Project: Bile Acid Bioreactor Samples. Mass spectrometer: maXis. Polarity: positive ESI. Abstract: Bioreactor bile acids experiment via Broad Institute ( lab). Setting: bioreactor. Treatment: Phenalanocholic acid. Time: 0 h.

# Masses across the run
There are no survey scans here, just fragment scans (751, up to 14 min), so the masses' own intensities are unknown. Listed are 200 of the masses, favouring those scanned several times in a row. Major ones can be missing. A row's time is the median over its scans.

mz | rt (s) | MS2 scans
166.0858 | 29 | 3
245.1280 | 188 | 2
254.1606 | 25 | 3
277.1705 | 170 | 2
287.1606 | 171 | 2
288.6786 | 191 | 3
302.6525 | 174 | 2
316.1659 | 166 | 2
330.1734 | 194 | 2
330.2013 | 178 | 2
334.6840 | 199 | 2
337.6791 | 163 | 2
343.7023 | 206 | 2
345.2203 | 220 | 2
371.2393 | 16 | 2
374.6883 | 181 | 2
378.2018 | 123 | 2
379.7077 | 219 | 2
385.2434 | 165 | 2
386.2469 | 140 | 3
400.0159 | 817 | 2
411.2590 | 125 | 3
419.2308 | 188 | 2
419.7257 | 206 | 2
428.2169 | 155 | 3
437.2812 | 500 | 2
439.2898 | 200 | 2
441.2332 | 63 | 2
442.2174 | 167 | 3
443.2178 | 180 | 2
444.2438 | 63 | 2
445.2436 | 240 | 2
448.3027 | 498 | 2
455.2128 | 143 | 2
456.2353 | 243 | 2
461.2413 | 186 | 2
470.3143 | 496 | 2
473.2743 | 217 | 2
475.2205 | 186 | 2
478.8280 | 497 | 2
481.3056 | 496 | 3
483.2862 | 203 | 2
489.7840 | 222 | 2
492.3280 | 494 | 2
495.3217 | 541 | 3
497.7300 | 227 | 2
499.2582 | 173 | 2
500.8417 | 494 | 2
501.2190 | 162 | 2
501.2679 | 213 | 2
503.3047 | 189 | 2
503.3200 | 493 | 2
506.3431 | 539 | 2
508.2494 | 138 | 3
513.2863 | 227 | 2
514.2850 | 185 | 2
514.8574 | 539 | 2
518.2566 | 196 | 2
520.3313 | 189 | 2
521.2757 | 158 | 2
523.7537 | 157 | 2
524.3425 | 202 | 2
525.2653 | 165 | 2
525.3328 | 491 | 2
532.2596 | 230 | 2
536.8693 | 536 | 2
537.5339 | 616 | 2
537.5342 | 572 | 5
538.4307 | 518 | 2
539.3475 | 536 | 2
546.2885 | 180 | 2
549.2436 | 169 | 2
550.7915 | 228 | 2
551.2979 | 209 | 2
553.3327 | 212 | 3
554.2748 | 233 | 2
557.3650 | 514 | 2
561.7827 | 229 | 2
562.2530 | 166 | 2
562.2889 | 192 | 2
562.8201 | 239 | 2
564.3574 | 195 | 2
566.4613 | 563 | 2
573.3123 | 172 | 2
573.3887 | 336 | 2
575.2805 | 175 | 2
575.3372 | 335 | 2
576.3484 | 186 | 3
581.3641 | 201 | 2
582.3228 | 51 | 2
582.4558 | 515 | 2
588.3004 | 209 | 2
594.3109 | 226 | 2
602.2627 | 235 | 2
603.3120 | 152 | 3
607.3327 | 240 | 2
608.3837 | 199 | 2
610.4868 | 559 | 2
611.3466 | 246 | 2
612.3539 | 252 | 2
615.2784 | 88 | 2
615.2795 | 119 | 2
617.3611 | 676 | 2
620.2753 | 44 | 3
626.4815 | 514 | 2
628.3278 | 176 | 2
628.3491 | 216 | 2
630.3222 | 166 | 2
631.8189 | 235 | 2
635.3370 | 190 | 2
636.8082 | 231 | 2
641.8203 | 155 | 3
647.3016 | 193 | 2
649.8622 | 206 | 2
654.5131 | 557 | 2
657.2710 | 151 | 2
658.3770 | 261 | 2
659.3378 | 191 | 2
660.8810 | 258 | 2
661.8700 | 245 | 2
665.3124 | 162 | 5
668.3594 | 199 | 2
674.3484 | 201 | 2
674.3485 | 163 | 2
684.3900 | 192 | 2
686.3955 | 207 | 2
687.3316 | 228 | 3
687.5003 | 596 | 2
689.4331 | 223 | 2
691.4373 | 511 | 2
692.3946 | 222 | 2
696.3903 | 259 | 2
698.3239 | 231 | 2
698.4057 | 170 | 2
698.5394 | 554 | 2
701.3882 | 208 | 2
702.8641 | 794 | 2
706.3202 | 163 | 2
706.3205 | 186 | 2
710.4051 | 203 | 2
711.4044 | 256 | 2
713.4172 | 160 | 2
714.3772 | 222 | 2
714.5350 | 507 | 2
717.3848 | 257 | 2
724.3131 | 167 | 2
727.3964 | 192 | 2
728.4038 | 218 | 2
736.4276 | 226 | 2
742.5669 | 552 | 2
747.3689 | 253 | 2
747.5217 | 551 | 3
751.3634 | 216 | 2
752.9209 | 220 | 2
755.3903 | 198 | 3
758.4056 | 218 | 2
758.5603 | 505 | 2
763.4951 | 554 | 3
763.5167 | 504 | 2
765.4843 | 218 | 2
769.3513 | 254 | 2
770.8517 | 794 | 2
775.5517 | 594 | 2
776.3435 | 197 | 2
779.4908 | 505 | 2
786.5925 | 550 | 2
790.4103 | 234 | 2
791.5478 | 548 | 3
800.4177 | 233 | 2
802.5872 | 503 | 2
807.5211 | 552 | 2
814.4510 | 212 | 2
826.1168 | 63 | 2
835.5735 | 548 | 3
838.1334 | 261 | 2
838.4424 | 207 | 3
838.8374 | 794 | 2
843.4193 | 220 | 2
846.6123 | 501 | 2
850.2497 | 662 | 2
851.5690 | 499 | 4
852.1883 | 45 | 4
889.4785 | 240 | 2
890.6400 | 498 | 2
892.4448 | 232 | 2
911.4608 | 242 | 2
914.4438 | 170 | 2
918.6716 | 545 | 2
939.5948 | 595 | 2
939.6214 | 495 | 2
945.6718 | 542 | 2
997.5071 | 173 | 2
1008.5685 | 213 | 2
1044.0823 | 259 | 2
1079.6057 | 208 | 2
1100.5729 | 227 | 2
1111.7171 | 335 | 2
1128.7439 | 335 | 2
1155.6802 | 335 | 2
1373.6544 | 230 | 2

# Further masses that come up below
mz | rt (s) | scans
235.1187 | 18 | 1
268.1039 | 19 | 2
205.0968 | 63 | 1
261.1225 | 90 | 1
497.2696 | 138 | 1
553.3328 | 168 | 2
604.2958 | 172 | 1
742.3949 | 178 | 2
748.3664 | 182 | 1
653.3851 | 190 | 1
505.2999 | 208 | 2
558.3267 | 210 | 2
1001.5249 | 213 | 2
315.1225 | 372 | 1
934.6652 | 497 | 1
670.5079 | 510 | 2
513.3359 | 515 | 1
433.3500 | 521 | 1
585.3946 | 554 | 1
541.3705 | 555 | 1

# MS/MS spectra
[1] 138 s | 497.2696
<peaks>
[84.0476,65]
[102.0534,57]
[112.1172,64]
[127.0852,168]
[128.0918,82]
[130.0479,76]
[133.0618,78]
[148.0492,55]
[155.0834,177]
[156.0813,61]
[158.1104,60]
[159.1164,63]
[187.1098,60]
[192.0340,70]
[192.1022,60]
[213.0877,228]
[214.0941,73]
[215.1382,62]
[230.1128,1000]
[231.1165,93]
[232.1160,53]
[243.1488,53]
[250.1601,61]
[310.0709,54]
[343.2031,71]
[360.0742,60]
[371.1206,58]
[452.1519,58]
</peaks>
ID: Tentatively CCC(C)C(NC(=O)C1CCCN1C(=O)CN)C(=O)N1CCCC1C(=O)NC(CC(N)=O)C(=O)O or a related isomer (C22H36N6O7, [M+H]+). Class: Polypeptides. A better scan would help confirm this.
Candidates for C22H36N6O7 [M+H]+, with the chance of each:
0.27 CCC(C)C(NC(=O)C1CCCN1C(=O)CN)C(=O)N1CCCC1C(=O)NC(CC(N)=O)C(=O)O
0.08 CC(C)CC(NC(=O)C1CCCN1C(=O)CN)C(=O)N1CCCC1C(=O)NC(CC(N)=O)C(=O)O (in silico)
0.65 other
Peaks:
127.0852 = C6H11N2O+
133.0618 = C4H9N2O3+
148.0492 = C7H6N3O+
155.0834 = C12H11+
156.0813 = C11H10N+
159.1164 = C12H15+
192.1022 = C11H14NO2+
215.1382 = C10H19N2O3+
230.1128 = C9H16N3O4+
243.1488 = C15H19N2O+
250.1601 = C18H20N+
343.2031 = C20H27N2O3+ (loss of C2H10N4O4)

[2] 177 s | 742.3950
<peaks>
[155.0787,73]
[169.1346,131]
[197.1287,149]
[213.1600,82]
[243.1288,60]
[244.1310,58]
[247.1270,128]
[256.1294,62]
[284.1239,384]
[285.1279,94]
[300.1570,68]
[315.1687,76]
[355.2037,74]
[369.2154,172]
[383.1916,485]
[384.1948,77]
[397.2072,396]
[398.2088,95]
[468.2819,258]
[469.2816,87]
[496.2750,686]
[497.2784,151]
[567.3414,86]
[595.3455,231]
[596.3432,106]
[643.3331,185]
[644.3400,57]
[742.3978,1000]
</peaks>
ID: Tentatively CCC(C)C(NC(=O)C(CCC(=O)O)NC(=O)CNC(=O)C1CCCN1C(=O)C(N)C(C)C)C(=O)NC(C(=O)NC(CCC(=O)O)C(=O)O)C(C)C or a related isomer (C33H55N7O12, [M+H]+).
Peaks:
169.1346 = C9H17N2O+
197.1287 = C10H17N2O2+
213.1600 = C11H21N2O2+
243.1288 = C6H19N4O6+
643.3331 = C28H47N6O11+ (loss of C5H9NO)
742.3978 = C33H56N7O12+ (precursor)

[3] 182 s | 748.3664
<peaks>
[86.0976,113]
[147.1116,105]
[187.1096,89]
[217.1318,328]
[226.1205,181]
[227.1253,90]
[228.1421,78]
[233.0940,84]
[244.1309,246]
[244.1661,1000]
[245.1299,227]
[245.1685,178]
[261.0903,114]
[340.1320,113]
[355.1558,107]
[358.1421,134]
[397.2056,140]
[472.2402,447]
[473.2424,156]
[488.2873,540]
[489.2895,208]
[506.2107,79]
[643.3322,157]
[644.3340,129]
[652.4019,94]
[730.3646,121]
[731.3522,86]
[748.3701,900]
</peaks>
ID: Likely CSCCC(NC(=O)C(N)CCC(=O)O)C(=O)N1CCCC1C(=O)NC(Cc1ccccc1)C(=O)N1CCCC1C(=O)NC(CCCCN)C(=O)O or a close isomer (C35H53N7O9S, [M+H]+). Class: Polypeptides.
Peaks:
86.0976 = C5H12N+
147.1116 = C6H15N2O2+
217.1318 = C13H17N2O+
730.3646 = C35H52N7O8S+ (loss of H2O)
748.3701 = C35H54N7O9S+ (precursor)

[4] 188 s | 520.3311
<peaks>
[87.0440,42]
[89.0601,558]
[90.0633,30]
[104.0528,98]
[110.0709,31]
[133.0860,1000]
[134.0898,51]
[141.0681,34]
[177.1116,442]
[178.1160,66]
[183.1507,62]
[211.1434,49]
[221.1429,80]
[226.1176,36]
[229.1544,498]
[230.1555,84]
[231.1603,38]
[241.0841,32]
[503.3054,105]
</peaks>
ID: [M+NH4]+ of C22H46O12, probably undecaethylene glycol, OCCOCCOCCOCCOCCOCCOCCOCCOCCOCCOCCO. Class: Organooxygen compounds.
Candidates for C22H46O12 [M+NH4]+, with the chance of each:
0.90 undecaethylene glycol, OCCOCCOCCOCCOCCOCCOCCOCCOCCOCCOCCO
0.10 other
Peaks:
87.0440 = C4H7O2+
89.0601 = C4H9O2+ from *CCOCCO
133.0860 = C6H13O3+ from *CCOCCOCCO
177.1116 = C8H17O4+ from *CCOCCOCCOCCO
503.3054 = C22H47O12+ (loss of NH3)

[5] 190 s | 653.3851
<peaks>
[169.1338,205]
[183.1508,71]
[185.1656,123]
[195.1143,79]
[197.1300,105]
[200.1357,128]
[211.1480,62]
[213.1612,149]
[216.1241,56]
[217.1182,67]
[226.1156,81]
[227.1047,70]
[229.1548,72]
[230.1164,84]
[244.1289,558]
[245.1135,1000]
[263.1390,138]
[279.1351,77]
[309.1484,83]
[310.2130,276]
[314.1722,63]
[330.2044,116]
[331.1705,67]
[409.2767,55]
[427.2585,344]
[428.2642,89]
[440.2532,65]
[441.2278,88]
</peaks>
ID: Tentatively CC(C)CC(NC(=O)C(N)C(C)C)C(=O)N1CCCC1C(=O)NC(C(=O)N1CCCC1C(=O)NC(CCC(=O)O)C(=O)O)C(C)C or a related isomer (C31H52N6O9, [M+H]+).
Candidates for C31H52N6O9 [M+H]+, with the chance of each:
0.33 CC(C)CC(NC(=O)C(N)C(C)C)C(=O)N1CCCC1C(=O)NC(C(=O)N1CCCC1C(=O)NC(CCC(=O)O)C(=O)O)C(C)C
0.67 other
Peaks:
169.1338 = C9H17N2O+
183.1508 = C10H19N2O+
185.1656 = C10H21N2O+
211.1480 = C16H19+
229.1548 = C11H21N2O3+
230.1164 = C14H16NO2+
244.1289 = C10H18N3O4+
263.1390 = C14H19N2O3+
440.2532 = C20H34N5O6+
441.2278 = C15H33N6O9+

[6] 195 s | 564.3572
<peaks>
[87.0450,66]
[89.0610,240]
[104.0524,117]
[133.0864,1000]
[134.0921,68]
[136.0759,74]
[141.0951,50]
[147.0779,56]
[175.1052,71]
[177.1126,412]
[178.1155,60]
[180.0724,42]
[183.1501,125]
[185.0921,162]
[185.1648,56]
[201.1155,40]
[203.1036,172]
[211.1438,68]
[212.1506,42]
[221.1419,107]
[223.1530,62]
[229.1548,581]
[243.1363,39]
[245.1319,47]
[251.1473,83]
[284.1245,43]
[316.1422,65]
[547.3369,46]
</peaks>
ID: [M+NH4]+ of C24H50O13, probably dodecaethylene glycol, OCCOCCOCCOCCOCCOCCOCCOCCOCCOCCOCCOCCO. Class: Organooxygen compounds.
Candidates for C24H50O13 [M+NH4]+, with the chance of each:
0.82 dodecaethylene glycol, OCCOCCOCCOCCOCCOCCOCCOCCOCCOCCOCCOCCO
0.18 other
Peaks:
87.0450 = C4H7O2+
89.0610 = C4H9O2+ from *CCOCCO
133.0864 = C6H13O3+ from *CCOCCOCCO
177.1126 = C8H17O4+ from *CCOCCOCCOCCO
223.1530 = C10H23O5+ from *CCOCCOCCOCCOCCO
245.1319 = C19H17+
251.1473 = C11H23O6+ from *COCCOCCOCCOCCOCCO
547.3369 = C24H51O13+ (loss of NH3)

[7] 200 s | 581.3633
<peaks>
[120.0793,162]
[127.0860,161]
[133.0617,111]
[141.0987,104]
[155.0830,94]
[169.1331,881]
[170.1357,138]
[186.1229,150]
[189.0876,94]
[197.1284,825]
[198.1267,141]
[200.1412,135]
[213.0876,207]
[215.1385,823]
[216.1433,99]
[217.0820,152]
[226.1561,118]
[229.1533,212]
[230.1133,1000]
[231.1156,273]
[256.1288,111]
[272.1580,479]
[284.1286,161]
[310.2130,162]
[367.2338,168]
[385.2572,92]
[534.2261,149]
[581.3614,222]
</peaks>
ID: Tentatively CC(C)CC(NC(=O)C(NC(=O)C1CCCN1)C(C)C)C(=O)NCC(=O)N1CCCC1C(=O)NC(C(=O)O)C(C)C or a related isomer (C28H48N6O7, [M+H]+).
Candidates for C28H48N6O7 [M+H]+, with the chance of each:
0.41 CC(C)CC(NC(=O)C(NC(=O)C1CCCN1)C(C)C)C(=O)NCC(=O)N1CCCC1C(=O)NC(C(=O)O)C(C)C
0.59 other
Peaks:
120.0793 = C8H10N+
127.0860 = C6H11N2O+
133.0617 = C4H9N2O3+
155.0830 = C7H11N2O2+
169.1331 = C9H17N2O+
186.1229 = C8H16N3O2+
197.1284 = C10H17N2O2+
198.1267 = C14H16N+
215.1385 = C10H19N2O3+
229.1533 = C11H21N2O3+
230.1133 = C9H16N3O4+
256.1288 = C11H18N3O4+
284.1286 = C17H18NO3+
367.2338 = C18H31N4O4+
581.3614 = C28H49N6O7+ (precursor)

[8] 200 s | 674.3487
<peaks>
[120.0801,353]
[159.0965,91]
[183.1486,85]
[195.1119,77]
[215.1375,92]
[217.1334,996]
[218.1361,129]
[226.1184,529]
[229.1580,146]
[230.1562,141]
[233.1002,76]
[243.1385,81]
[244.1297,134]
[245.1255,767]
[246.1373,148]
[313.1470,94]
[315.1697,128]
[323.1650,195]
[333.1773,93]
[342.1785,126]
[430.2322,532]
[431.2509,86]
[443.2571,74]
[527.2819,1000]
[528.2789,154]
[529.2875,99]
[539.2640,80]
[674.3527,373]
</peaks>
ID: Likely CC(C)C(NC(=O)C(CO)NC(=O)C(CCC(N)=O)NC(=O)C1CCCN1C(=O)C1CCCN1C(=O)C(N)Cc1ccccc1)C(=O)O or a close isomer (C32H47N7O9, [M+H]+). Class: Polypeptides.
Peaks:
120.0801 = C8H10N+
183.1486 = C10H19N2O+
195.1119 = C10H15N2O2+
215.1375 = C10H19N2O3+
217.1334 = C13H17N2O+
226.1184 = C10H16N3O3+
229.1580 = C16H21O+
315.1697 = C18H23N2O3+
674.3527 = C32H48N7O9+ (precursor)

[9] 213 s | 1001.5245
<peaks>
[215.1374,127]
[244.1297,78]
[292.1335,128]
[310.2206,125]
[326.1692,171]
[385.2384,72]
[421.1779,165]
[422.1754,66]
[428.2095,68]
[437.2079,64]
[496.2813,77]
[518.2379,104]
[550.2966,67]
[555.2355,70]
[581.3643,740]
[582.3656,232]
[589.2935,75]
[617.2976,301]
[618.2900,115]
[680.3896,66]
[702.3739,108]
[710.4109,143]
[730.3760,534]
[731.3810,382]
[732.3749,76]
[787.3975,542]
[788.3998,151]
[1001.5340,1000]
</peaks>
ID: Tentatively CC(C)CC(NC(=O)C(NC(=O)C1CCCN1C(=O)C(CCC(=O)O)NC(=O)C(CCC(N)=O)NC(=O)C(N)Cc1ccc(O)cc1)C(C)C)C(=O)NCC(=O)N1CCCC1C(=O)NC(C(=O)O)C(C)C or a related isomer (C47H72N10O14, [M+H]+).
Candidates for C47H72N10O14 [M+H]+, with the chance of each:
0.43 CC(C)CC(NC(=O)C(NC(=O)C1CCCN1C(=O)C(CCC(=O)O)NC(=O)C(CCC(N)=O)NC(=O)C(N)Cc1ccc(O)cc1)C(C)C)C(=O)NCC(=O)N1CCCC1C(=O)NC(C(=O)O)C(C)C
0.57 other

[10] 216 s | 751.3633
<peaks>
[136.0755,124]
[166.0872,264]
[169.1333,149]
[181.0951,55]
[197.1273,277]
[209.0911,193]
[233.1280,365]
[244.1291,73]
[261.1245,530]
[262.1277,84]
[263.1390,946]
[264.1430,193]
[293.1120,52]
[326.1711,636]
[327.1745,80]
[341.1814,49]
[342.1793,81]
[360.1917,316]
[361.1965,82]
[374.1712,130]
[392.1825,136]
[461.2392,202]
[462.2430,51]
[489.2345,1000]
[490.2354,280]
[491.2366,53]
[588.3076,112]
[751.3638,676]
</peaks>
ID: Likely CC(C)C(NC(=O)C1CCCN1C(=O)C(N)Cc1ccc(O)cc1)C(=O)NC(CCC(=O)O)C(=O)N1CCCC1C(=O)NC(Cc1ccccc1)C(=O)O or a close isomer (C38H50N6O10, [M+H]+). Class: Carboxylic acids and derivatives.
Peaks:
136.0755 = C8H10NO+
166.0872 = C9H12NO2+
169.1333 = C9H17N2O+
197.1273 = C10H17N2O2+
209.0911 = C10H13N2O3+
233.1280 = C13H17N2O2+
244.1291 = C10H18N3O4+
263.1390 = C14H19N2O3+
751.3638 = C38H51N6O10+ (precursor)

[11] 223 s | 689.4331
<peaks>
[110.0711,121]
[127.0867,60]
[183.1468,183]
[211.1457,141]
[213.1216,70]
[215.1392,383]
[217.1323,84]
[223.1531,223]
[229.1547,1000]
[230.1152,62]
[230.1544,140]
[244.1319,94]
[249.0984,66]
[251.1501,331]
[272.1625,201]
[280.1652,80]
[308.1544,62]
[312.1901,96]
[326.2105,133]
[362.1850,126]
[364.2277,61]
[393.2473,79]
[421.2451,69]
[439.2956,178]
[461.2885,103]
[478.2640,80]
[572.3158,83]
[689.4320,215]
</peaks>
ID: Tentatively CC(C)CC(N)C(=O)NC(Cc1cnc[nH]1)C(=O)NC(CC(C)C)C(=O)N1CCCC1C(=O)NC(CC(C)C)C(=O)N1CCCC1C(=O)O or a related isomer (C34H56N8O7, [M+H]+).
Peaks:
110.0711 = C5H8N3+
127.0867 = C6H11N2O+
215.1392 = C10H19N2O3+
217.1323 = C13H17N2O+
229.1547 = C11H21N2O3+
230.1544 = C15H20NO+
280.1652 = C14H22N3O3+
308.1544 = C10H22N5O6+
478.2640 = C23H36N5O6+
572.3158 = C28H42N7O6+ (loss of C6H15NO)
689.4320 = C34H57N8O7+ (precursor)

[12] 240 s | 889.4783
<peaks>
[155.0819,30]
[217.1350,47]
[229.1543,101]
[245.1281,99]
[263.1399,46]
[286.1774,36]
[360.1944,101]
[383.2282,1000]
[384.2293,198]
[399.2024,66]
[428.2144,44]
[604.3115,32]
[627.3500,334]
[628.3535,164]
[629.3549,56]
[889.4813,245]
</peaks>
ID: Tentatively CCC(C)C(NC(=O)C1CCCN1C(=O)CNC(=O)C1CCCN1C(=O)C(Cc1ccccc1)NC(=O)C1CCCN1C(=O)C(Cc1ccc(O)cc1)NC(=O)C(N)C(C)C)C(=O)O or a related isomer (C46H64N8O10, [M+H]+).
Candidates for C46H64N8O10 [M+H]+, with the chance of each:
0.38 CCC(C)C(NC(=O)C1CCCN1C(=O)CNC(=O)C1CCCN1C(=O)C(Cc1ccccc1)NC(=O)C1CCCN1C(=O)C(Cc1ccc(O)cc1)NC(=O)C(N)C(C)C)C(=O)O
0.62 other
Peaks:
217.1350 = C13H17N2O+
229.1543 = C11H21N2O3+
889.4813 = C46H65N8O10+ (precursor)

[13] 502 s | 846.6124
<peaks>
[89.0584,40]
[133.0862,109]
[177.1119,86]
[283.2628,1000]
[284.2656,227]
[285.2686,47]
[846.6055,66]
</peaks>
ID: Likely CCCCCCCCCCCCCCCC(=O)OCCOCCOCCOCCOCCOCCOCCOCCOCCOCCOCCOCCOCCO or a close isomer (C42H84O15, [M+NH4]+). Class: Fatty Acyls.
Peaks:
133.0862 = C6H13O3+
177.1119 = C8H17O4+
283.2628 = C18H35O2+
846.6055 = C42H88NO15+ (precursor)

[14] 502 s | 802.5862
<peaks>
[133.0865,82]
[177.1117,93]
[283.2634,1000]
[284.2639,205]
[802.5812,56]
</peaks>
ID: Likely CCCCCCCCCCCCCCCC(=O)OCCOCCOCCOCCOCCOCCOCCOCCOCCOCCOCCOCCO or a close isomer (C40H80O14, [M+NH4]+). Class: Fatty Acyls.
Peaks:
133.0865 = C6H13O3+
177.1117 = C8H17O4+
283.2634 = C18H35O2+
802.5812 = C40H84NO14+ (precursor)

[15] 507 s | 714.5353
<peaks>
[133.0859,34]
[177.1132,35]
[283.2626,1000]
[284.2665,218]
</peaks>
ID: Likely CCCCCCCCCCCCCCCC(=O)OCCOCCOCCOCCOCCOCCOCCOCCOCCOCCO or a close isomer (C36H72O12, [M+NH4]+). Class: Fatty Acyls.
Peaks:
283.2626 = C18H35O2+

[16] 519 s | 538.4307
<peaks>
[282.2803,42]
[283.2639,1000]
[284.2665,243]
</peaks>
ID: Likely CCCCCCCCCCCCCCCC(=O)OCCOCCOCCOCCOCCOCCO or a close isomer (C28H56O8, [M+NH4]+). Class: Fatty Acyls.
Peaks:
282.2803 = C18H36NO+
283.2639 = C18H35O2+

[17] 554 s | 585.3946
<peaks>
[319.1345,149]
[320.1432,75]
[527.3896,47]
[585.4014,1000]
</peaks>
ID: Tentatively CCCCCCCCCCCCCCCCCC(=O)OCCOCCOCCOCCOCCOCC(=O)O or a related isomer (C30H58O9, [M+Na]+). Class: Carboxylic acids and derivatives. A better scan would help confirm this.

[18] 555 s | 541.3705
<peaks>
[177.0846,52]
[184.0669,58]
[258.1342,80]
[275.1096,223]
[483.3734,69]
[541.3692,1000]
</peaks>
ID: Tentatively CCCCCCCCCCCCCCCCCC(=O)OCCOCCOCCOCCOCC(=O)O or a related isomer (C28H54O8, [M+Na]+). Class: Carboxylic acids and derivatives. A better scan would help confirm this.

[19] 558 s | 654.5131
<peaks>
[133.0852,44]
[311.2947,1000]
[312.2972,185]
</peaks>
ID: Likely CCCCCCCCCCCCCCCCCC(=O)OCCOCCOCCOCCOCCOCCOCCOCCO or a close isomer (C34H68O10, [M+NH4]+). Class: Fatty Acyls.
Peaks:
311.2947 = C20H39O2+

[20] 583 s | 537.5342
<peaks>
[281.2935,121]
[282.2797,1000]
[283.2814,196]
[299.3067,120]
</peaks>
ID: Tentatively N-[2-(hexadecanoylamino)ethyl]hexadecanamide, CCCCCCCCCCCCCCCC(=O)NCCNC(=O)CCCCCCCCCCCCCCC or a related isomer (C34H68N2O2, [M+H]+). Class: Fatty Acyls.
Peaks:
281.2935 = C18H37N2+
282.2797 = C18H36NO+
299.3067 = C18H39N2O+

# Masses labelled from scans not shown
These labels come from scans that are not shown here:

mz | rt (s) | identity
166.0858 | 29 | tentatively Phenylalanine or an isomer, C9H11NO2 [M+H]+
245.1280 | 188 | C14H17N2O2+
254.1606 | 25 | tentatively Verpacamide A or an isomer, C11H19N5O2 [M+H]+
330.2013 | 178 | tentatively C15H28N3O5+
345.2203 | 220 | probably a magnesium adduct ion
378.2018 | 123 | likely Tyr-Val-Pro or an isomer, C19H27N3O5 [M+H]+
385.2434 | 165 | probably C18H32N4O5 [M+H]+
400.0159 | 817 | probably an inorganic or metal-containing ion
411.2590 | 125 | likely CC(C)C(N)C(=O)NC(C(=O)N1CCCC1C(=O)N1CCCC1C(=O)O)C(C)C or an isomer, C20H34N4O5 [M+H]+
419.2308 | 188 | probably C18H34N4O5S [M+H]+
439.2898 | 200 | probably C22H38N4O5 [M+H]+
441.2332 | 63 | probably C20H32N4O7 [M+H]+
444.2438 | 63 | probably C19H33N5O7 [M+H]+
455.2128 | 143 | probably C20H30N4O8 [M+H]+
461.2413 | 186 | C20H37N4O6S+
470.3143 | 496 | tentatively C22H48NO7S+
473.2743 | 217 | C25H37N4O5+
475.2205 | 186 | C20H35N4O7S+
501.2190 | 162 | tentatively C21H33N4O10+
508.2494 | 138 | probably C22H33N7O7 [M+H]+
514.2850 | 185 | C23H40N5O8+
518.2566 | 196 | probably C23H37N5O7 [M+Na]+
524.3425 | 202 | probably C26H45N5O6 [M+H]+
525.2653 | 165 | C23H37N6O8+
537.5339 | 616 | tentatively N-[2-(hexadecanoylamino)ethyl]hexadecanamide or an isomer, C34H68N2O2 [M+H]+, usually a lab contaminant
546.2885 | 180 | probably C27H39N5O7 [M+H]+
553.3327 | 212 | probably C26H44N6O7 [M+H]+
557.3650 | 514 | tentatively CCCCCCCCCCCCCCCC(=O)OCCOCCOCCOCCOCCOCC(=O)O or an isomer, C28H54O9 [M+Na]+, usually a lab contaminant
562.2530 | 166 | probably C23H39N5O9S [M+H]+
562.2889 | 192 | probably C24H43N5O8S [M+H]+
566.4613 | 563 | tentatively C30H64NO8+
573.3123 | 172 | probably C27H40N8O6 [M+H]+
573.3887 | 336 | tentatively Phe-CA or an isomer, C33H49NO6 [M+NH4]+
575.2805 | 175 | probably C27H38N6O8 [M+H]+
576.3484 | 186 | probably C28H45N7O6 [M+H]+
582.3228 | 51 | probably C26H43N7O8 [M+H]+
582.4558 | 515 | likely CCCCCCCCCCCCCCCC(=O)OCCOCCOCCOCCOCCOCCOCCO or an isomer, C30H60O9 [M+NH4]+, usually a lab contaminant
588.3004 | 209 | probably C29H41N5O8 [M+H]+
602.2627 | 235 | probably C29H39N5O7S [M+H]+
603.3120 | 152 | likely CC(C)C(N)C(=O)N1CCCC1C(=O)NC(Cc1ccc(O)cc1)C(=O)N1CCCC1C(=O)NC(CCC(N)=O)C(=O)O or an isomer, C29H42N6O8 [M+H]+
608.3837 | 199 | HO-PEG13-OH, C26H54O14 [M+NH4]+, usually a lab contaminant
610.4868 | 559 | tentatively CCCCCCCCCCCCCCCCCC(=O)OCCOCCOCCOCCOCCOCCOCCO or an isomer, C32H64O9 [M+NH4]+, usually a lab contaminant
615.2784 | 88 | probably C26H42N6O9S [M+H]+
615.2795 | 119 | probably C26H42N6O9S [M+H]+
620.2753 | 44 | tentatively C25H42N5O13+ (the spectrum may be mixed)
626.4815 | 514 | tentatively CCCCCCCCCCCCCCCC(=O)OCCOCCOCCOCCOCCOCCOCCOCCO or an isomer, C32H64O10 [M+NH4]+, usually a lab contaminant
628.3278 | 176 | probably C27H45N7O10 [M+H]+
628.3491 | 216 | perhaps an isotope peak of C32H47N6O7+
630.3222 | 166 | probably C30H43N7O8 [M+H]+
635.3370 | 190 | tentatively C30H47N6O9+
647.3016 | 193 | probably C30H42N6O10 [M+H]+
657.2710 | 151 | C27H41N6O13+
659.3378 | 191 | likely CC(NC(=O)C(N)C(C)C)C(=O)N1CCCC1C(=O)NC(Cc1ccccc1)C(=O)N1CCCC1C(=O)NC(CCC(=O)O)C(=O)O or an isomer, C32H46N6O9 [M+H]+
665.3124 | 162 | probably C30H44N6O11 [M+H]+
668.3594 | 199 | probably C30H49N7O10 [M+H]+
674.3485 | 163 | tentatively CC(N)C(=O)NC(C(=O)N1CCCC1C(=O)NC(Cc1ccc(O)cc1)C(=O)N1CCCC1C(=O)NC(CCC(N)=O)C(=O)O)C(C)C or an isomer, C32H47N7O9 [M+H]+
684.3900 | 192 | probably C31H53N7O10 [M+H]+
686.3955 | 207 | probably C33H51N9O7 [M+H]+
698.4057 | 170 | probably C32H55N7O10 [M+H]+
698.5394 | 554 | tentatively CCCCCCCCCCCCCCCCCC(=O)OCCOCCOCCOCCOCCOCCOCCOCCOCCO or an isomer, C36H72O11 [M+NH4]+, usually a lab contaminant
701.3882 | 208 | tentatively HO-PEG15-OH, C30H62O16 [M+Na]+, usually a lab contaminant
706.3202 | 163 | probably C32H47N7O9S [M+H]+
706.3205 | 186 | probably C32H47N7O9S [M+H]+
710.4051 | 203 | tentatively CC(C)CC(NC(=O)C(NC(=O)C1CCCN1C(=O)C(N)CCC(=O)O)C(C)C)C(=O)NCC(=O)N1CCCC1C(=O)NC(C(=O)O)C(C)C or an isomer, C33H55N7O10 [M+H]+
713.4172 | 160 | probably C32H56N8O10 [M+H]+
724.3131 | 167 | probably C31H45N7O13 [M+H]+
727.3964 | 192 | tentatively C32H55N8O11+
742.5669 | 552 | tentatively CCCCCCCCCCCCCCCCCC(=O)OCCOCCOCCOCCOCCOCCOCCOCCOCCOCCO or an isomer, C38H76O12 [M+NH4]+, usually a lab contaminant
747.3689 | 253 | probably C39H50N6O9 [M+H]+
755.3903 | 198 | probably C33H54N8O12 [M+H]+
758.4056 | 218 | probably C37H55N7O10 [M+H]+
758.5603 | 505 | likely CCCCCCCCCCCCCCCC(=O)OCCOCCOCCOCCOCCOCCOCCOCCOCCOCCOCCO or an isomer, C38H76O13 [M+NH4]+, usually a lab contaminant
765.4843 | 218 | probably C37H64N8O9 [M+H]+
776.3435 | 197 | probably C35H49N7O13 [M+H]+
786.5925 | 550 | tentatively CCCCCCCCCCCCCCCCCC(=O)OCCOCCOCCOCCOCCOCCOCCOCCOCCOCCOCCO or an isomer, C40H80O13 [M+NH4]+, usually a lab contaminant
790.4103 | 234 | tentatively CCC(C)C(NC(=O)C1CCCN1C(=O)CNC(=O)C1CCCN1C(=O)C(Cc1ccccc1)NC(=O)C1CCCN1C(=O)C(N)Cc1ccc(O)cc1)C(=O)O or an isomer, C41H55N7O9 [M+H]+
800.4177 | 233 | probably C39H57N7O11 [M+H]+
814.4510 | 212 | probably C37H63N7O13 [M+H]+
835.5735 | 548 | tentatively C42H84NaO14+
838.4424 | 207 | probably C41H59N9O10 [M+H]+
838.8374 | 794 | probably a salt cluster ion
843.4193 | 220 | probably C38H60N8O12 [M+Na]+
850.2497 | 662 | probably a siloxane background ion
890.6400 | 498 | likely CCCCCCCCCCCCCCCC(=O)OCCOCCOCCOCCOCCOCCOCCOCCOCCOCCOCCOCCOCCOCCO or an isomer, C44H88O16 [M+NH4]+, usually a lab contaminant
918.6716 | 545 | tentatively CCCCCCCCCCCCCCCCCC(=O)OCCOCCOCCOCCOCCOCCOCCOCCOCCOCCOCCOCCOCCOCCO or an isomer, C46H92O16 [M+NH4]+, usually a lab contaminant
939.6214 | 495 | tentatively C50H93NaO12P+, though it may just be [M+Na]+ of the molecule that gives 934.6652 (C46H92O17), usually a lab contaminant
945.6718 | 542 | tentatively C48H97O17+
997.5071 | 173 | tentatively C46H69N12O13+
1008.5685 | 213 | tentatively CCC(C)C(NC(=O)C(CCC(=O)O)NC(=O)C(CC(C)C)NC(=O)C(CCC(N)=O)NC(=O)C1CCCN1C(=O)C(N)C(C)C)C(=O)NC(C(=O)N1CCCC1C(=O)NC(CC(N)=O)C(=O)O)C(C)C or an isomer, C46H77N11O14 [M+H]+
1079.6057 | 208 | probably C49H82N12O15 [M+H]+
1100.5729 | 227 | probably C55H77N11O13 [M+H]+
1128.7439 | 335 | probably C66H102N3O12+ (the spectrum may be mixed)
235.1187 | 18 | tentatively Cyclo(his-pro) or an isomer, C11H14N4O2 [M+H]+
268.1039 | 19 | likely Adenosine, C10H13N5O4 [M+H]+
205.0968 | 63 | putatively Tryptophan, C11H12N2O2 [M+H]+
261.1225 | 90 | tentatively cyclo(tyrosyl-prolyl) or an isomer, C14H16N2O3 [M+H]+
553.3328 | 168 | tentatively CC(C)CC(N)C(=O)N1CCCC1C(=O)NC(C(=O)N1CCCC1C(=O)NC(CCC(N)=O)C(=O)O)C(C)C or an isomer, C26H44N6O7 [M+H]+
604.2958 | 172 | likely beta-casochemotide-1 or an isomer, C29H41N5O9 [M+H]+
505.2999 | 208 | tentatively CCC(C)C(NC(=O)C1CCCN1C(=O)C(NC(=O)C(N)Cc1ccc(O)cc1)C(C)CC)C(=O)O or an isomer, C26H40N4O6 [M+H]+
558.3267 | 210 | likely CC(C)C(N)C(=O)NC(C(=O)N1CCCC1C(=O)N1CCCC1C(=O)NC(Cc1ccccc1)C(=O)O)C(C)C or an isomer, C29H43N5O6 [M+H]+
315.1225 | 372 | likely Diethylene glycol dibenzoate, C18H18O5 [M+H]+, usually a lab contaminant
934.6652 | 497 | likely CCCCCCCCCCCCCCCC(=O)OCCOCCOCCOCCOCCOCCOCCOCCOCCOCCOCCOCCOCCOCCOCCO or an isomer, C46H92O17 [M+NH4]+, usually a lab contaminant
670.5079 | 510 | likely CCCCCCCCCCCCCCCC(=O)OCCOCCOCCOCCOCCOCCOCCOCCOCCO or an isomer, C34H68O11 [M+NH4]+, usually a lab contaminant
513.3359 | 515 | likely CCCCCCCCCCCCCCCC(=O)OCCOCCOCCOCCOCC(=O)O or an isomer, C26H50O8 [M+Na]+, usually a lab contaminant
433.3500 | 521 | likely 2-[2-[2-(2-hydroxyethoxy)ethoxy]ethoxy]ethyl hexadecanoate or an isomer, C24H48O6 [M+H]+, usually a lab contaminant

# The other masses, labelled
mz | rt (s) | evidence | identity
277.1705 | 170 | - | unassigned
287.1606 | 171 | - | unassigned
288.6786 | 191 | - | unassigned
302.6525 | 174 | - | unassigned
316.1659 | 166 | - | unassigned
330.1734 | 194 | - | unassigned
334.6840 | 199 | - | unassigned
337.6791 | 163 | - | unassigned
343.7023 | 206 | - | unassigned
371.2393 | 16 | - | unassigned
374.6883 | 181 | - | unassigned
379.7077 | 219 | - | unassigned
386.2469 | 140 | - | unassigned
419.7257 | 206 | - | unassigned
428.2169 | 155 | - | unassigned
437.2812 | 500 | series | likely a PEG-type polymer or detergent, in a series with steps of C2H4O
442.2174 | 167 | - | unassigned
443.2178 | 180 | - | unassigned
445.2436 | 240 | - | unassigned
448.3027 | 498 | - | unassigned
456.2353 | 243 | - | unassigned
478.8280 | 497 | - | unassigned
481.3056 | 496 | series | likely a PEG-type polymer or detergent, in a series with steps of C2H4O
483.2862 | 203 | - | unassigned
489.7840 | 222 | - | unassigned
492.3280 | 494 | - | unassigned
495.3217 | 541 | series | likely a PEG-type polymer or detergent, in a series with steps of C2H4O
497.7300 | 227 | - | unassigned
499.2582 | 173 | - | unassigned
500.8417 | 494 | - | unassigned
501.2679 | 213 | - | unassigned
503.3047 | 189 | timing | probably [M+H]+ of the molecule that gives 520.3313 (likely undecaethylene glycol), usually a lab contaminant
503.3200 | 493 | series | likely a PEG-type polymer or detergent, in a series with steps of C2H4O
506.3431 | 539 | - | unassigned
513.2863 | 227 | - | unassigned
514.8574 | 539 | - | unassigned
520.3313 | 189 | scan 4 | likely undecaethylene glycol, C22H46O12 [M+NH4]+, usually a lab contaminant
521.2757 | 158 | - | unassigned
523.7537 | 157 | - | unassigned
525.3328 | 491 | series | likely a PEG-type polymer or detergent, in a series with steps of C2H4O
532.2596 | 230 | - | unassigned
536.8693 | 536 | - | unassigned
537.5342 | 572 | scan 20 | tentatively N-[2-(hexadecanoylamino)ethyl]hexadecanamide or an isomer, C34H68N2O2 [M+H]+, usually a lab contaminant
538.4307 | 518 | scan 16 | likely CCCCCCCCCCCCCCCC(=O)OCCOCCOCCOCCOCCOCCO or an isomer, C28H56O8 [M+NH4]+, usually a lab contaminant
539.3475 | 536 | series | likely a PEG-type polymer or detergent, in a series with steps of C2H4O
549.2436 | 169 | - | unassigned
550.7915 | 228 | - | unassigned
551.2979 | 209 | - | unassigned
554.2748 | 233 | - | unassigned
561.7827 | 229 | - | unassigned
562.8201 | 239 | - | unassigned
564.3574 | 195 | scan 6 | likely dodecaethylene glycol, C24H50O13 [M+NH4]+, usually a lab contaminant
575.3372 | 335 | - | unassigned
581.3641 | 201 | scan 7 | tentatively CC(C)CC(NC(=O)C(NC(=O)C1CCCN1)C(C)C)C(=O)NCC(=O)N1CCCC1C(=O)NC(C(=O)O)C(C)C or an isomer, C28H48N6O7 [M+H]+
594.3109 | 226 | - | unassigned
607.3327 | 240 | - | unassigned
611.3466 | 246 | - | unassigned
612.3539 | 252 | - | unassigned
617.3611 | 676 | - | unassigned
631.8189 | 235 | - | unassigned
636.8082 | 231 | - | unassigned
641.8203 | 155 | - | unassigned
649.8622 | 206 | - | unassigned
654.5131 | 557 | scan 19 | likely CCCCCCCCCCCCCCCCCC(=O)OCCOCCOCCOCCOCCOCCOCCOCCO or an isomer, C34H68O10 [M+NH4]+, usually a lab contaminant
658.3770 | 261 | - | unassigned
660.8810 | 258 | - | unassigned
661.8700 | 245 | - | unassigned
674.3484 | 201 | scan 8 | likely CC(C)C(NC(=O)C(CO)NC(=O)C(CCC(N)=O)NC(=O)C1CCCN1C(=O)C1CCCN1C(=O)C(N)Cc1ccccc1)C(=O)O or an isomer, C32H47N7O9 [M+H]+
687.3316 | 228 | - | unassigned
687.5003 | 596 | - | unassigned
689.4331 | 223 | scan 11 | tentatively CC(C)CC(N)C(=O)NC(Cc1cnc[nH]1)C(=O)NC(CC(C)C)C(=O)N1CCCC1C(=O)NC(CC(C)C)C(=O)N1CCCC1C(=O)O or an isomer, C34H56N8O7 [M+H]+
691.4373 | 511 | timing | probably [M+K]+ of the molecule that gives 670.5079 (C34H68O11), usually a lab contaminant
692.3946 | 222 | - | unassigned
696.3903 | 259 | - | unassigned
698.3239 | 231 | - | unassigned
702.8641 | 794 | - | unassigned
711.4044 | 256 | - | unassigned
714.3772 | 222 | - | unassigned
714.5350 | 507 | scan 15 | likely CCCCCCCCCCCCCCCC(=O)OCCOCCOCCOCCOCCOCCOCCOCCOCCOCCO or an isomer, C36H72O12 [M+NH4]+, usually a lab contaminant
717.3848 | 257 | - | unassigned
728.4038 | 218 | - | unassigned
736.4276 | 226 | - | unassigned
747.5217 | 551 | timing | probably [M+Na]+ of the molecule that gives 742.5669 (C38H76O12), usually a lab contaminant
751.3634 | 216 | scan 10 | likely CC(C)C(NC(=O)C1CCCN1C(=O)C(N)Cc1ccc(O)cc1)C(=O)NC(CCC(=O)O)C(=O)N1CCCC1C(=O)NC(Cc1ccccc1)C(=O)O or an isomer, C38H50N6O10 [M+H]+
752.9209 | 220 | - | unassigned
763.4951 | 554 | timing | probably [M+K]+ of the molecule that gives 742.5669 (C38H76O12), usually a lab contaminant
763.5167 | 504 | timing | probably [M+Na]+ of the molecule that gives 758.5603 (C38H76O13), usually a lab contaminant
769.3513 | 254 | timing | probably [M+Na]+ of the molecule that gives 747.3689 (C39H50N6O9)
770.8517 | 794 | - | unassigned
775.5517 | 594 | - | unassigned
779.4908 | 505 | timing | probably [M+K]+ of the molecule that gives 758.5603 (C38H76O13), usually a lab contaminant
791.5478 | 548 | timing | probably [M+Na]+ of the molecule that gives 786.5925 (C40H80O13), usually a lab contaminant
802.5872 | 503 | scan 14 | likely CCCCCCCCCCCCCCCC(=O)OCCOCCOCCOCCOCCOCCOCCOCCOCCOCCOCCOCCO or an isomer, C40H80O14 [M+NH4]+, usually a lab contaminant
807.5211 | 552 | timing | probably [M+K]+ of the molecule that gives 786.5925 (C40H80O13), usually a lab contaminant
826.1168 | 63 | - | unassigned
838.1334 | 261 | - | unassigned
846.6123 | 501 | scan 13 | likely CCCCCCCCCCCCCCCC(=O)OCCOCCOCCOCCOCCOCCOCCOCCOCCOCCOCCOCCOCCO or an isomer, C42H84O15 [M+NH4]+, usually a lab contaminant
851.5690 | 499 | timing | probably [M+Na]+ of the molecule that gives 846.6123 (C42H84O15), usually a lab contaminant
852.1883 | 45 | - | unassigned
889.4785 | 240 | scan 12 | tentatively CCC(C)C(NC(=O)C1CCCN1C(=O)CNC(=O)C1CCCN1C(=O)C(Cc1ccccc1)NC(=O)C1CCCN1C(=O)C(Cc1ccc(O)cc1)NC(=O)C(N)C(C)C)C(=O)O or an isomer, C46H64N8O10 [M+H]+
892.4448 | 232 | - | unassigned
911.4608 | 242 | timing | probably [M+Na]+ of the molecule that gives 889.4785 (C46H64N8O10)
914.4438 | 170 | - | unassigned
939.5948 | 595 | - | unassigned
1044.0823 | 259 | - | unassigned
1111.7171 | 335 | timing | probably [2M+H]+ of the molecule that gives 573.3887 (tentatively Phe-CA or an isomer)
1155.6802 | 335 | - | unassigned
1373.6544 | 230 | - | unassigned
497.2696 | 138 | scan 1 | tentatively CCC(C)C(NC(=O)C1CCCN1C(=O)CN)C(=O)N1CCCC1C(=O)NC(CC(N)=O)C(=O)O or an isomer, C22H36N6O7 [M+H]+
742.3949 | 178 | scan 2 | tentatively CCC(C)C(NC(=O)C(CCC(=O)O)NC(=O)CNC(=O)C1CCCN1C(=O)C(N)C(C)C)C(=O)NC(C(=O)NC(CCC(=O)O)C(=O)O)C(C)C or an isomer, C33H55N7O12 [M+H]+
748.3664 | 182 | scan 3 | likely CSCCC(NC(=O)C(N)CCC(=O)O)C(=O)N1CCCC1C(=O)NC(Cc1ccccc1)C(=O)N1CCCC1C(=O)NC(CCCCN)C(=O)O or an isomer, C35H53N7O9S [M+H]+
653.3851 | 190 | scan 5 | tentatively CC(C)CC(NC(=O)C(N)C(C)C)C(=O)N1CCCC1C(=O)NC(C(=O)N1CCCC1C(=O)NC(CCC(=O)O)C(=O)O)C(C)C or an isomer, C31H52N6O9 [M+H]+
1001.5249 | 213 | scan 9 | tentatively CC(C)CC(NC(=O)C(NC(=O)C1CCCN1C(=O)C(CCC(=O)O)NC(=O)C(CCC(N)=O)NC(=O)C(N)Cc1ccc(O)cc1)C(C)C)C(=O)NCC(=O)N1CCCC1C(=O)NC(C(=O)O)C(C)C or an isomer, C47H72N10O14 [M+H]+
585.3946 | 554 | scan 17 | tentatively CCCCCCCCCCCCCCCCCC(=O)OCCOCCOCCOCCOCCOCC(=O)O or an isomer, C30H58O9 [M+Na]+, usually a lab contaminant
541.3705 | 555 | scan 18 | tentatively CCCCCCCCCCCCCCCCCC(=O)OCCOCCOCCOCCOCC(=O)O or an isomer, C28H54O8 [M+Na]+, usually a lab contaminant

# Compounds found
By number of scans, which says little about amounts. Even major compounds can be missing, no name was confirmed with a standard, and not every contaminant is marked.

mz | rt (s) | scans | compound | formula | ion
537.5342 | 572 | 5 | tentatively N-[2-(hexadecanoylamino)ethyl]hexadecanamide or an isomer, usually a lab contaminant | C34H68N2O2 | [M+H]+
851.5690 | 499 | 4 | likely CCCCCCCCCCCCCCCC(=O)OCCOCCOCCOCCOCCOCCOCCOCCOCCOCCOCCOCCOCCO or an isomer, usually a lab contaminant | C42H84O15 | probably [M+Na]+
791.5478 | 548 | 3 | tentatively CCCCCCCCCCCCCCCCCC(=O)OCCOCCOCCOCCOCCOCCOCCOCCOCCOCCOCCO or an isomer, usually a lab contaminant | C40H80O13 | probably [M+Na]+
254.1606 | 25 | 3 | tentatively Verpacamide A or an isomer | C11H19N5O2 | [M+H]+
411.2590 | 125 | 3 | likely CC(C)C(N)C(=O)NC(C(=O)N1CCCC1C(=O)N1CCCC1C(=O)O)C(C)C or an isomer | C20H34N4O5 | [M+H]+
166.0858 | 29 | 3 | tentatively Phenylalanine or an isomer | C9H11NO2 | [M+H]+
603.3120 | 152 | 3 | likely CC(C)C(N)C(=O)N1CCCC1C(=O)NC(Cc1ccc(O)cc1)C(=O)N1CCCC1C(=O)NC(CCC(N)=O)C(=O)O or an isomer | C29H42N6O8 | [M+H]+
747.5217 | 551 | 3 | tentatively CCCCCCCCCCCCCCCCCC(=O)OCCOCCOCCOCCOCCOCCOCCOCCOCCOCCO or an isomer, usually a lab contaminant | C38H76O12 | probably [M+Na]+
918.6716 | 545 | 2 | tentatively CCCCCCCCCCCCCCCCCC(=O)OCCOCCOCCOCCOCCOCCOCCOCCOCCOCCOCCOCCOCCOCCO or an isomer, usually a lab contaminant | C46H92O16 | [M+NH4]+
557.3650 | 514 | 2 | tentatively CCCCCCCCCCCCCCCC(=O)OCCOCCOCCOCCOCCOCC(=O)O or an isomer, usually a lab contaminant | C28H54O9 | [M+Na]+
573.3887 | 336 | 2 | tentatively Phe-CA or an isomer | C33H49NO6 | [M+NH4]+
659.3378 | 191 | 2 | likely CC(NC(=O)C(N)C(C)C)C(=O)N1CCCC1C(=O)NC(Cc1ccccc1)C(=O)N1CCCC1C(=O)NC(CCC(=O)O)C(=O)O or an isomer | C32H46N6O9 | [M+H]+
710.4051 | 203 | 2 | tentatively CC(C)CC(NC(=O)C(NC(=O)C1CCCN1C(=O)C(N)CCC(=O)O)C(C)C)C(=O)NCC(=O)N1CCCC1C(=O)NC(C(=O)O)C(C)C or an isomer | C33H55N7O10 | [M+H]+
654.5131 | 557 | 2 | likely CCCCCCCCCCCCCCCCCC(=O)OCCOCCOCCOCCOCCOCCOCCOCCO or an isomer, usually a lab contaminant | C34H68O10 | [M+NH4]+
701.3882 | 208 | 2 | tentatively HO-PEG15-OH, usually a lab contaminant | C30H62O16 | [M+Na]+
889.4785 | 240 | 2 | tentatively CCC(C)C(NC(=O)C1CCCN1C(=O)CNC(=O)C1CCCN1C(=O)C(Cc1ccccc1)NC(=O)C1CCCN1C(=O)C(Cc1ccc(O)cc1)NC(=O)C(N)C(C)C)C(=O)O or an isomer | C46H64N8O10 | [M+H]+
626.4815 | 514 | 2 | tentatively CCCCCCCCCCCCCCCC(=O)OCCOCCOCCOCCOCCOCCOCCOCCO or an isomer, usually a lab contaminant | C32H64O10 | [M+NH4]+
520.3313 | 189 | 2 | likely undecaethylene glycol, usually a lab contaminant | C22H46O12 | [M+NH4]+
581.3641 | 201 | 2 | tentatively CC(C)CC(NC(=O)C(NC(=O)C1CCCN1)C(C)C)C(=O)NCC(=O)N1CCCC1C(=O)NC(C(=O)O)C(C)C or an isomer | C28H48N6O7 | [M+H]+
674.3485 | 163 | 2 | tentatively CC(N)C(=O)NC(C(=O)N1CCCC1C(=O)NC(Cc1ccc(O)cc1)C(=O)N1CCCC1C(=O)NC(CCC(N)=O)C(=O)O)C(C)C or an isomer | C32H47N7O9 | [M+H]+
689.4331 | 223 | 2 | tentatively CC(C)CC(N)C(=O)NC(Cc1cnc[nH]1)C(=O)NC(CC(C)C)C(=O)N1CCCC1C(=O)NC(CC(C)C)C(=O)N1CCCC1C(=O)O or an isomer | C34H56N8O7 | [M+H]+
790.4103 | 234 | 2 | tentatively CCC(C)C(NC(=O)C1CCCN1C(=O)CNC(=O)C1CCCN1C(=O)C(Cc1ccccc1)NC(=O)C1CCCN1C(=O)C(N)Cc1ccc(O)cc1)C(=O)O or an isomer | C41H55N7O9 | [M+H]+
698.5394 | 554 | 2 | tentatively CCCCCCCCCCCCCCCCCC(=O)OCCOCCOCCOCCOCCOCCOCCOCCOCCO or an isomer, usually a lab contaminant | C36H72O11 | [M+NH4]+
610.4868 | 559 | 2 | tentatively CCCCCCCCCCCCCCCCCC(=O)OCCOCCOCCOCCOCCOCCOCCO or an isomer, usually a lab contaminant | C32H64O9 | [M+NH4]+
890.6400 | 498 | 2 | likely CCCCCCCCCCCCCCCC(=O)OCCOCCOCCOCCOCCOCCOCCOCCOCCOCCOCCOCCOCCOCCO or an isomer, usually a lab contaminant | C44H88O16 | [M+NH4]+
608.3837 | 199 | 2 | HO-PEG13-OH, usually a lab contaminant | C26H54O14 | [M+NH4]+
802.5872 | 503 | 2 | likely CCCCCCCCCCCCCCCC(=O)OCCOCCOCCOCCOCCOCCOCCOCCOCCOCCOCCOCCO or an isomer, usually a lab contaminant | C40H80O14 | [M+NH4]+
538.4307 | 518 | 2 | likely CCCCCCCCCCCCCCCC(=O)OCCOCCOCCOCCOCCOCCO or an isomer, usually a lab contaminant | C28H56O8 | [M+NH4]+
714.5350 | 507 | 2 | likely CCCCCCCCCCCCCCCC(=O)OCCOCCOCCOCCOCCOCCOCCOCCOCCOCCO or an isomer, usually a lab contaminant | C36H72O12 | [M+NH4]+
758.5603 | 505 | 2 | likely CCCCCCCCCCCCCCCC(=O)OCCOCCOCCOCCOCCOCCOCCOCCOCCOCCOCCO or an isomer, usually a lab contaminant | C38H76O13 | [M+NH4]+
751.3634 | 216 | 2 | likely CC(C)C(NC(=O)C1CCCN1C(=O)C(N)Cc1ccc(O)cc1)C(=O)NC(CCC(=O)O)C(=O)N1CCCC1C(=O)NC(Cc1ccccc1)C(=O)O or an isomer | C38H50N6O10 | [M+H]+
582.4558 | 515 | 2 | likely CCCCCCCCCCCCCCCC(=O)OCCOCCOCCOCCOCCOCCOCCO or an isomer, usually a lab contaminant | C30H60O9 | [M+NH4]+
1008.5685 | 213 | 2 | tentatively CCC(C)C(NC(=O)C(CCC(=O)O)NC(=O)C(CC(C)C)NC(=O)C(CCC(N)=O)NC(=O)C1CCCN1C(=O)C(N)C(C)C)C(=O)NC(C(=O)N1CCCC1C(=O)NC(CC(N)=O)C(=O)O)C(C)C or an isomer | C46H77N11O14 | [M+H]+
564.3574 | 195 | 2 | likely dodecaethylene glycol, usually a lab contaminant | C24H50O13 | [M+NH4]+
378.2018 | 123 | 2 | likely Tyr-Val-Pro or an isomer | C19H27N3O5 | [M+H]+
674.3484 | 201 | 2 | likely CC(C)C(NC(=O)C(CO)NC(=O)C(CCC(N)=O)NC(=O)C1CCCN1C(=O)C1CCCN1C(=O)C(N)Cc1ccccc1)C(=O)O or an isomer | C32H47N7O9 | [M+H]+
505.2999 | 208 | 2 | tentatively CCC(C)C(NC(=O)C1CCCN1C(=O)C(NC(=O)C(N)Cc1ccc(O)cc1)C(C)CC)C(=O)O or an isomer | C26H40N4O6 | [M+H]+
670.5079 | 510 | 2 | likely CCCCCCCCCCCCCCCC(=O)OCCOCCOCCOCCOCCOCCOCCOCCOCCO or an isomer, usually a lab contaminant | C34H68O11 | [M+NH4]+
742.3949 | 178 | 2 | tentatively CCC(C)C(NC(=O)C(CCC(=O)O)NC(=O)CNC(=O)C1CCCN1C(=O)C(N)C(C)C)C(=O)NC(C(=O)NC(CCC(=O)O)C(=O)O)C(C)C or an isomer | C33H55N7O12 | [M+H]+
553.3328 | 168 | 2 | tentatively CC(C)CC(N)C(=O)N1CCCC1C(=O)NC(C(=O)N1CCCC1C(=O)NC(CCC(N)=O)C(=O)O)C(C)C or an isomer | C26H44N6O7 | [M+H]+
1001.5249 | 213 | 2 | tentatively CC(C)CC(NC(=O)C(NC(=O)C1CCCN1C(=O)C(CCC(=O)O)NC(=O)C(CCC(N)=O)NC(=O)C(N)Cc1ccc(O)cc1)C(C)C)C(=O)NCC(=O)N1CCCC1C(=O)NC(C(=O)O)C(C)C or an isomer | C47H72N10O14 | [M+H]+
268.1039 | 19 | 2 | likely Adenosine | C10H13N5O4 | [M+H]+
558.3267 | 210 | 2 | likely CC(C)C(N)C(=O)NC(C(=O)N1CCCC1C(=O)N1CCCC1C(=O)NC(Cc1ccccc1)C(=O)O)C(C)C or an isomer | C29H43N5O6 | [M+H]+
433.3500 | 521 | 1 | likely 2-[2-[2-(2-hydroxyethoxy)ethoxy]ethoxy]ethyl hexadecanoate or an isomer, usually a lab contaminant | C24H48O6 | [M+H]+
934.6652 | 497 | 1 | likely CCCCCCCCCCCCCCCC(=O)OCCOCCOCCOCCOCCOCCOCCOCCOCCOCCOCCOCCOCCOCCOCCO or an isomer, usually a lab contaminant | C46H92O17 | [M+NH4]+
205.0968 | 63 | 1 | putatively Tryptophan | C11H12N2O2 | [M+H]+
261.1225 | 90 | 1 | tentatively cyclo(tyrosyl-prolyl) or an isomer | C14H16N2O3 | [M+H]+
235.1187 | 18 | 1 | tentatively Cyclo(his-pro) or an isomer | C11H14N4O2 | [M+H]+
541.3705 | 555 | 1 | tentatively CCCCCCCCCCCCCCCCCC(=O)OCCOCCOCCOCCOCC(=O)O or an isomer, usually a lab contaminant | C28H54O8 | [M+Na]+
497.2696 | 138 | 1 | tentatively CCC(C)C(NC(=O)C1CCCN1C(=O)CN)C(=O)N1CCCC1C(=O)NC(CC(N)=O)C(=O)O or an isomer | C22H36N6O7 | [M+H]+
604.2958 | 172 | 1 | likely beta-casochemotide-1 or an isomer | C29H41N5O9 | [M+H]+
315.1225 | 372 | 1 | likely Diethylene glycol dibenzoate, usually a lab contaminant | C18H18O5 | [M+H]+
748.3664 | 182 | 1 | likely CSCCC(NC(=O)C(N)CCC(=O)O)C(=O)N1CCCC1C(=O)NC(Cc1ccccc1)C(=O)N1CCCC1C(=O)NC(CCCCN)C(=O)O or an isomer | C35H53N7O9S | [M+H]+
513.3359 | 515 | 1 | likely CCCCCCCCCCCCCCCC(=O)OCCOCCOCCOCCOCC(=O)O or an isomer, usually a lab contaminant | C26H50O8 | [M+Na]+
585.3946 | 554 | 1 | tentatively CCCCCCCCCCCCCCCCCC(=O)OCCOCCOCCOCCOCCOCC(=O)O or an isomer, usually a lab contaminant | C30H58O9 | [M+Na]+
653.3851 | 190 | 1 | tentatively CC(C)CC(NC(=O)C(N)C(C)C)C(=O)N1CCCC1C(=O)NC(C(=O)N1CCCC1C(=O)NC(CCC(=O)O)C(=O)O)C(C)C or an isomer | C31H52N6O9 | [M+H]+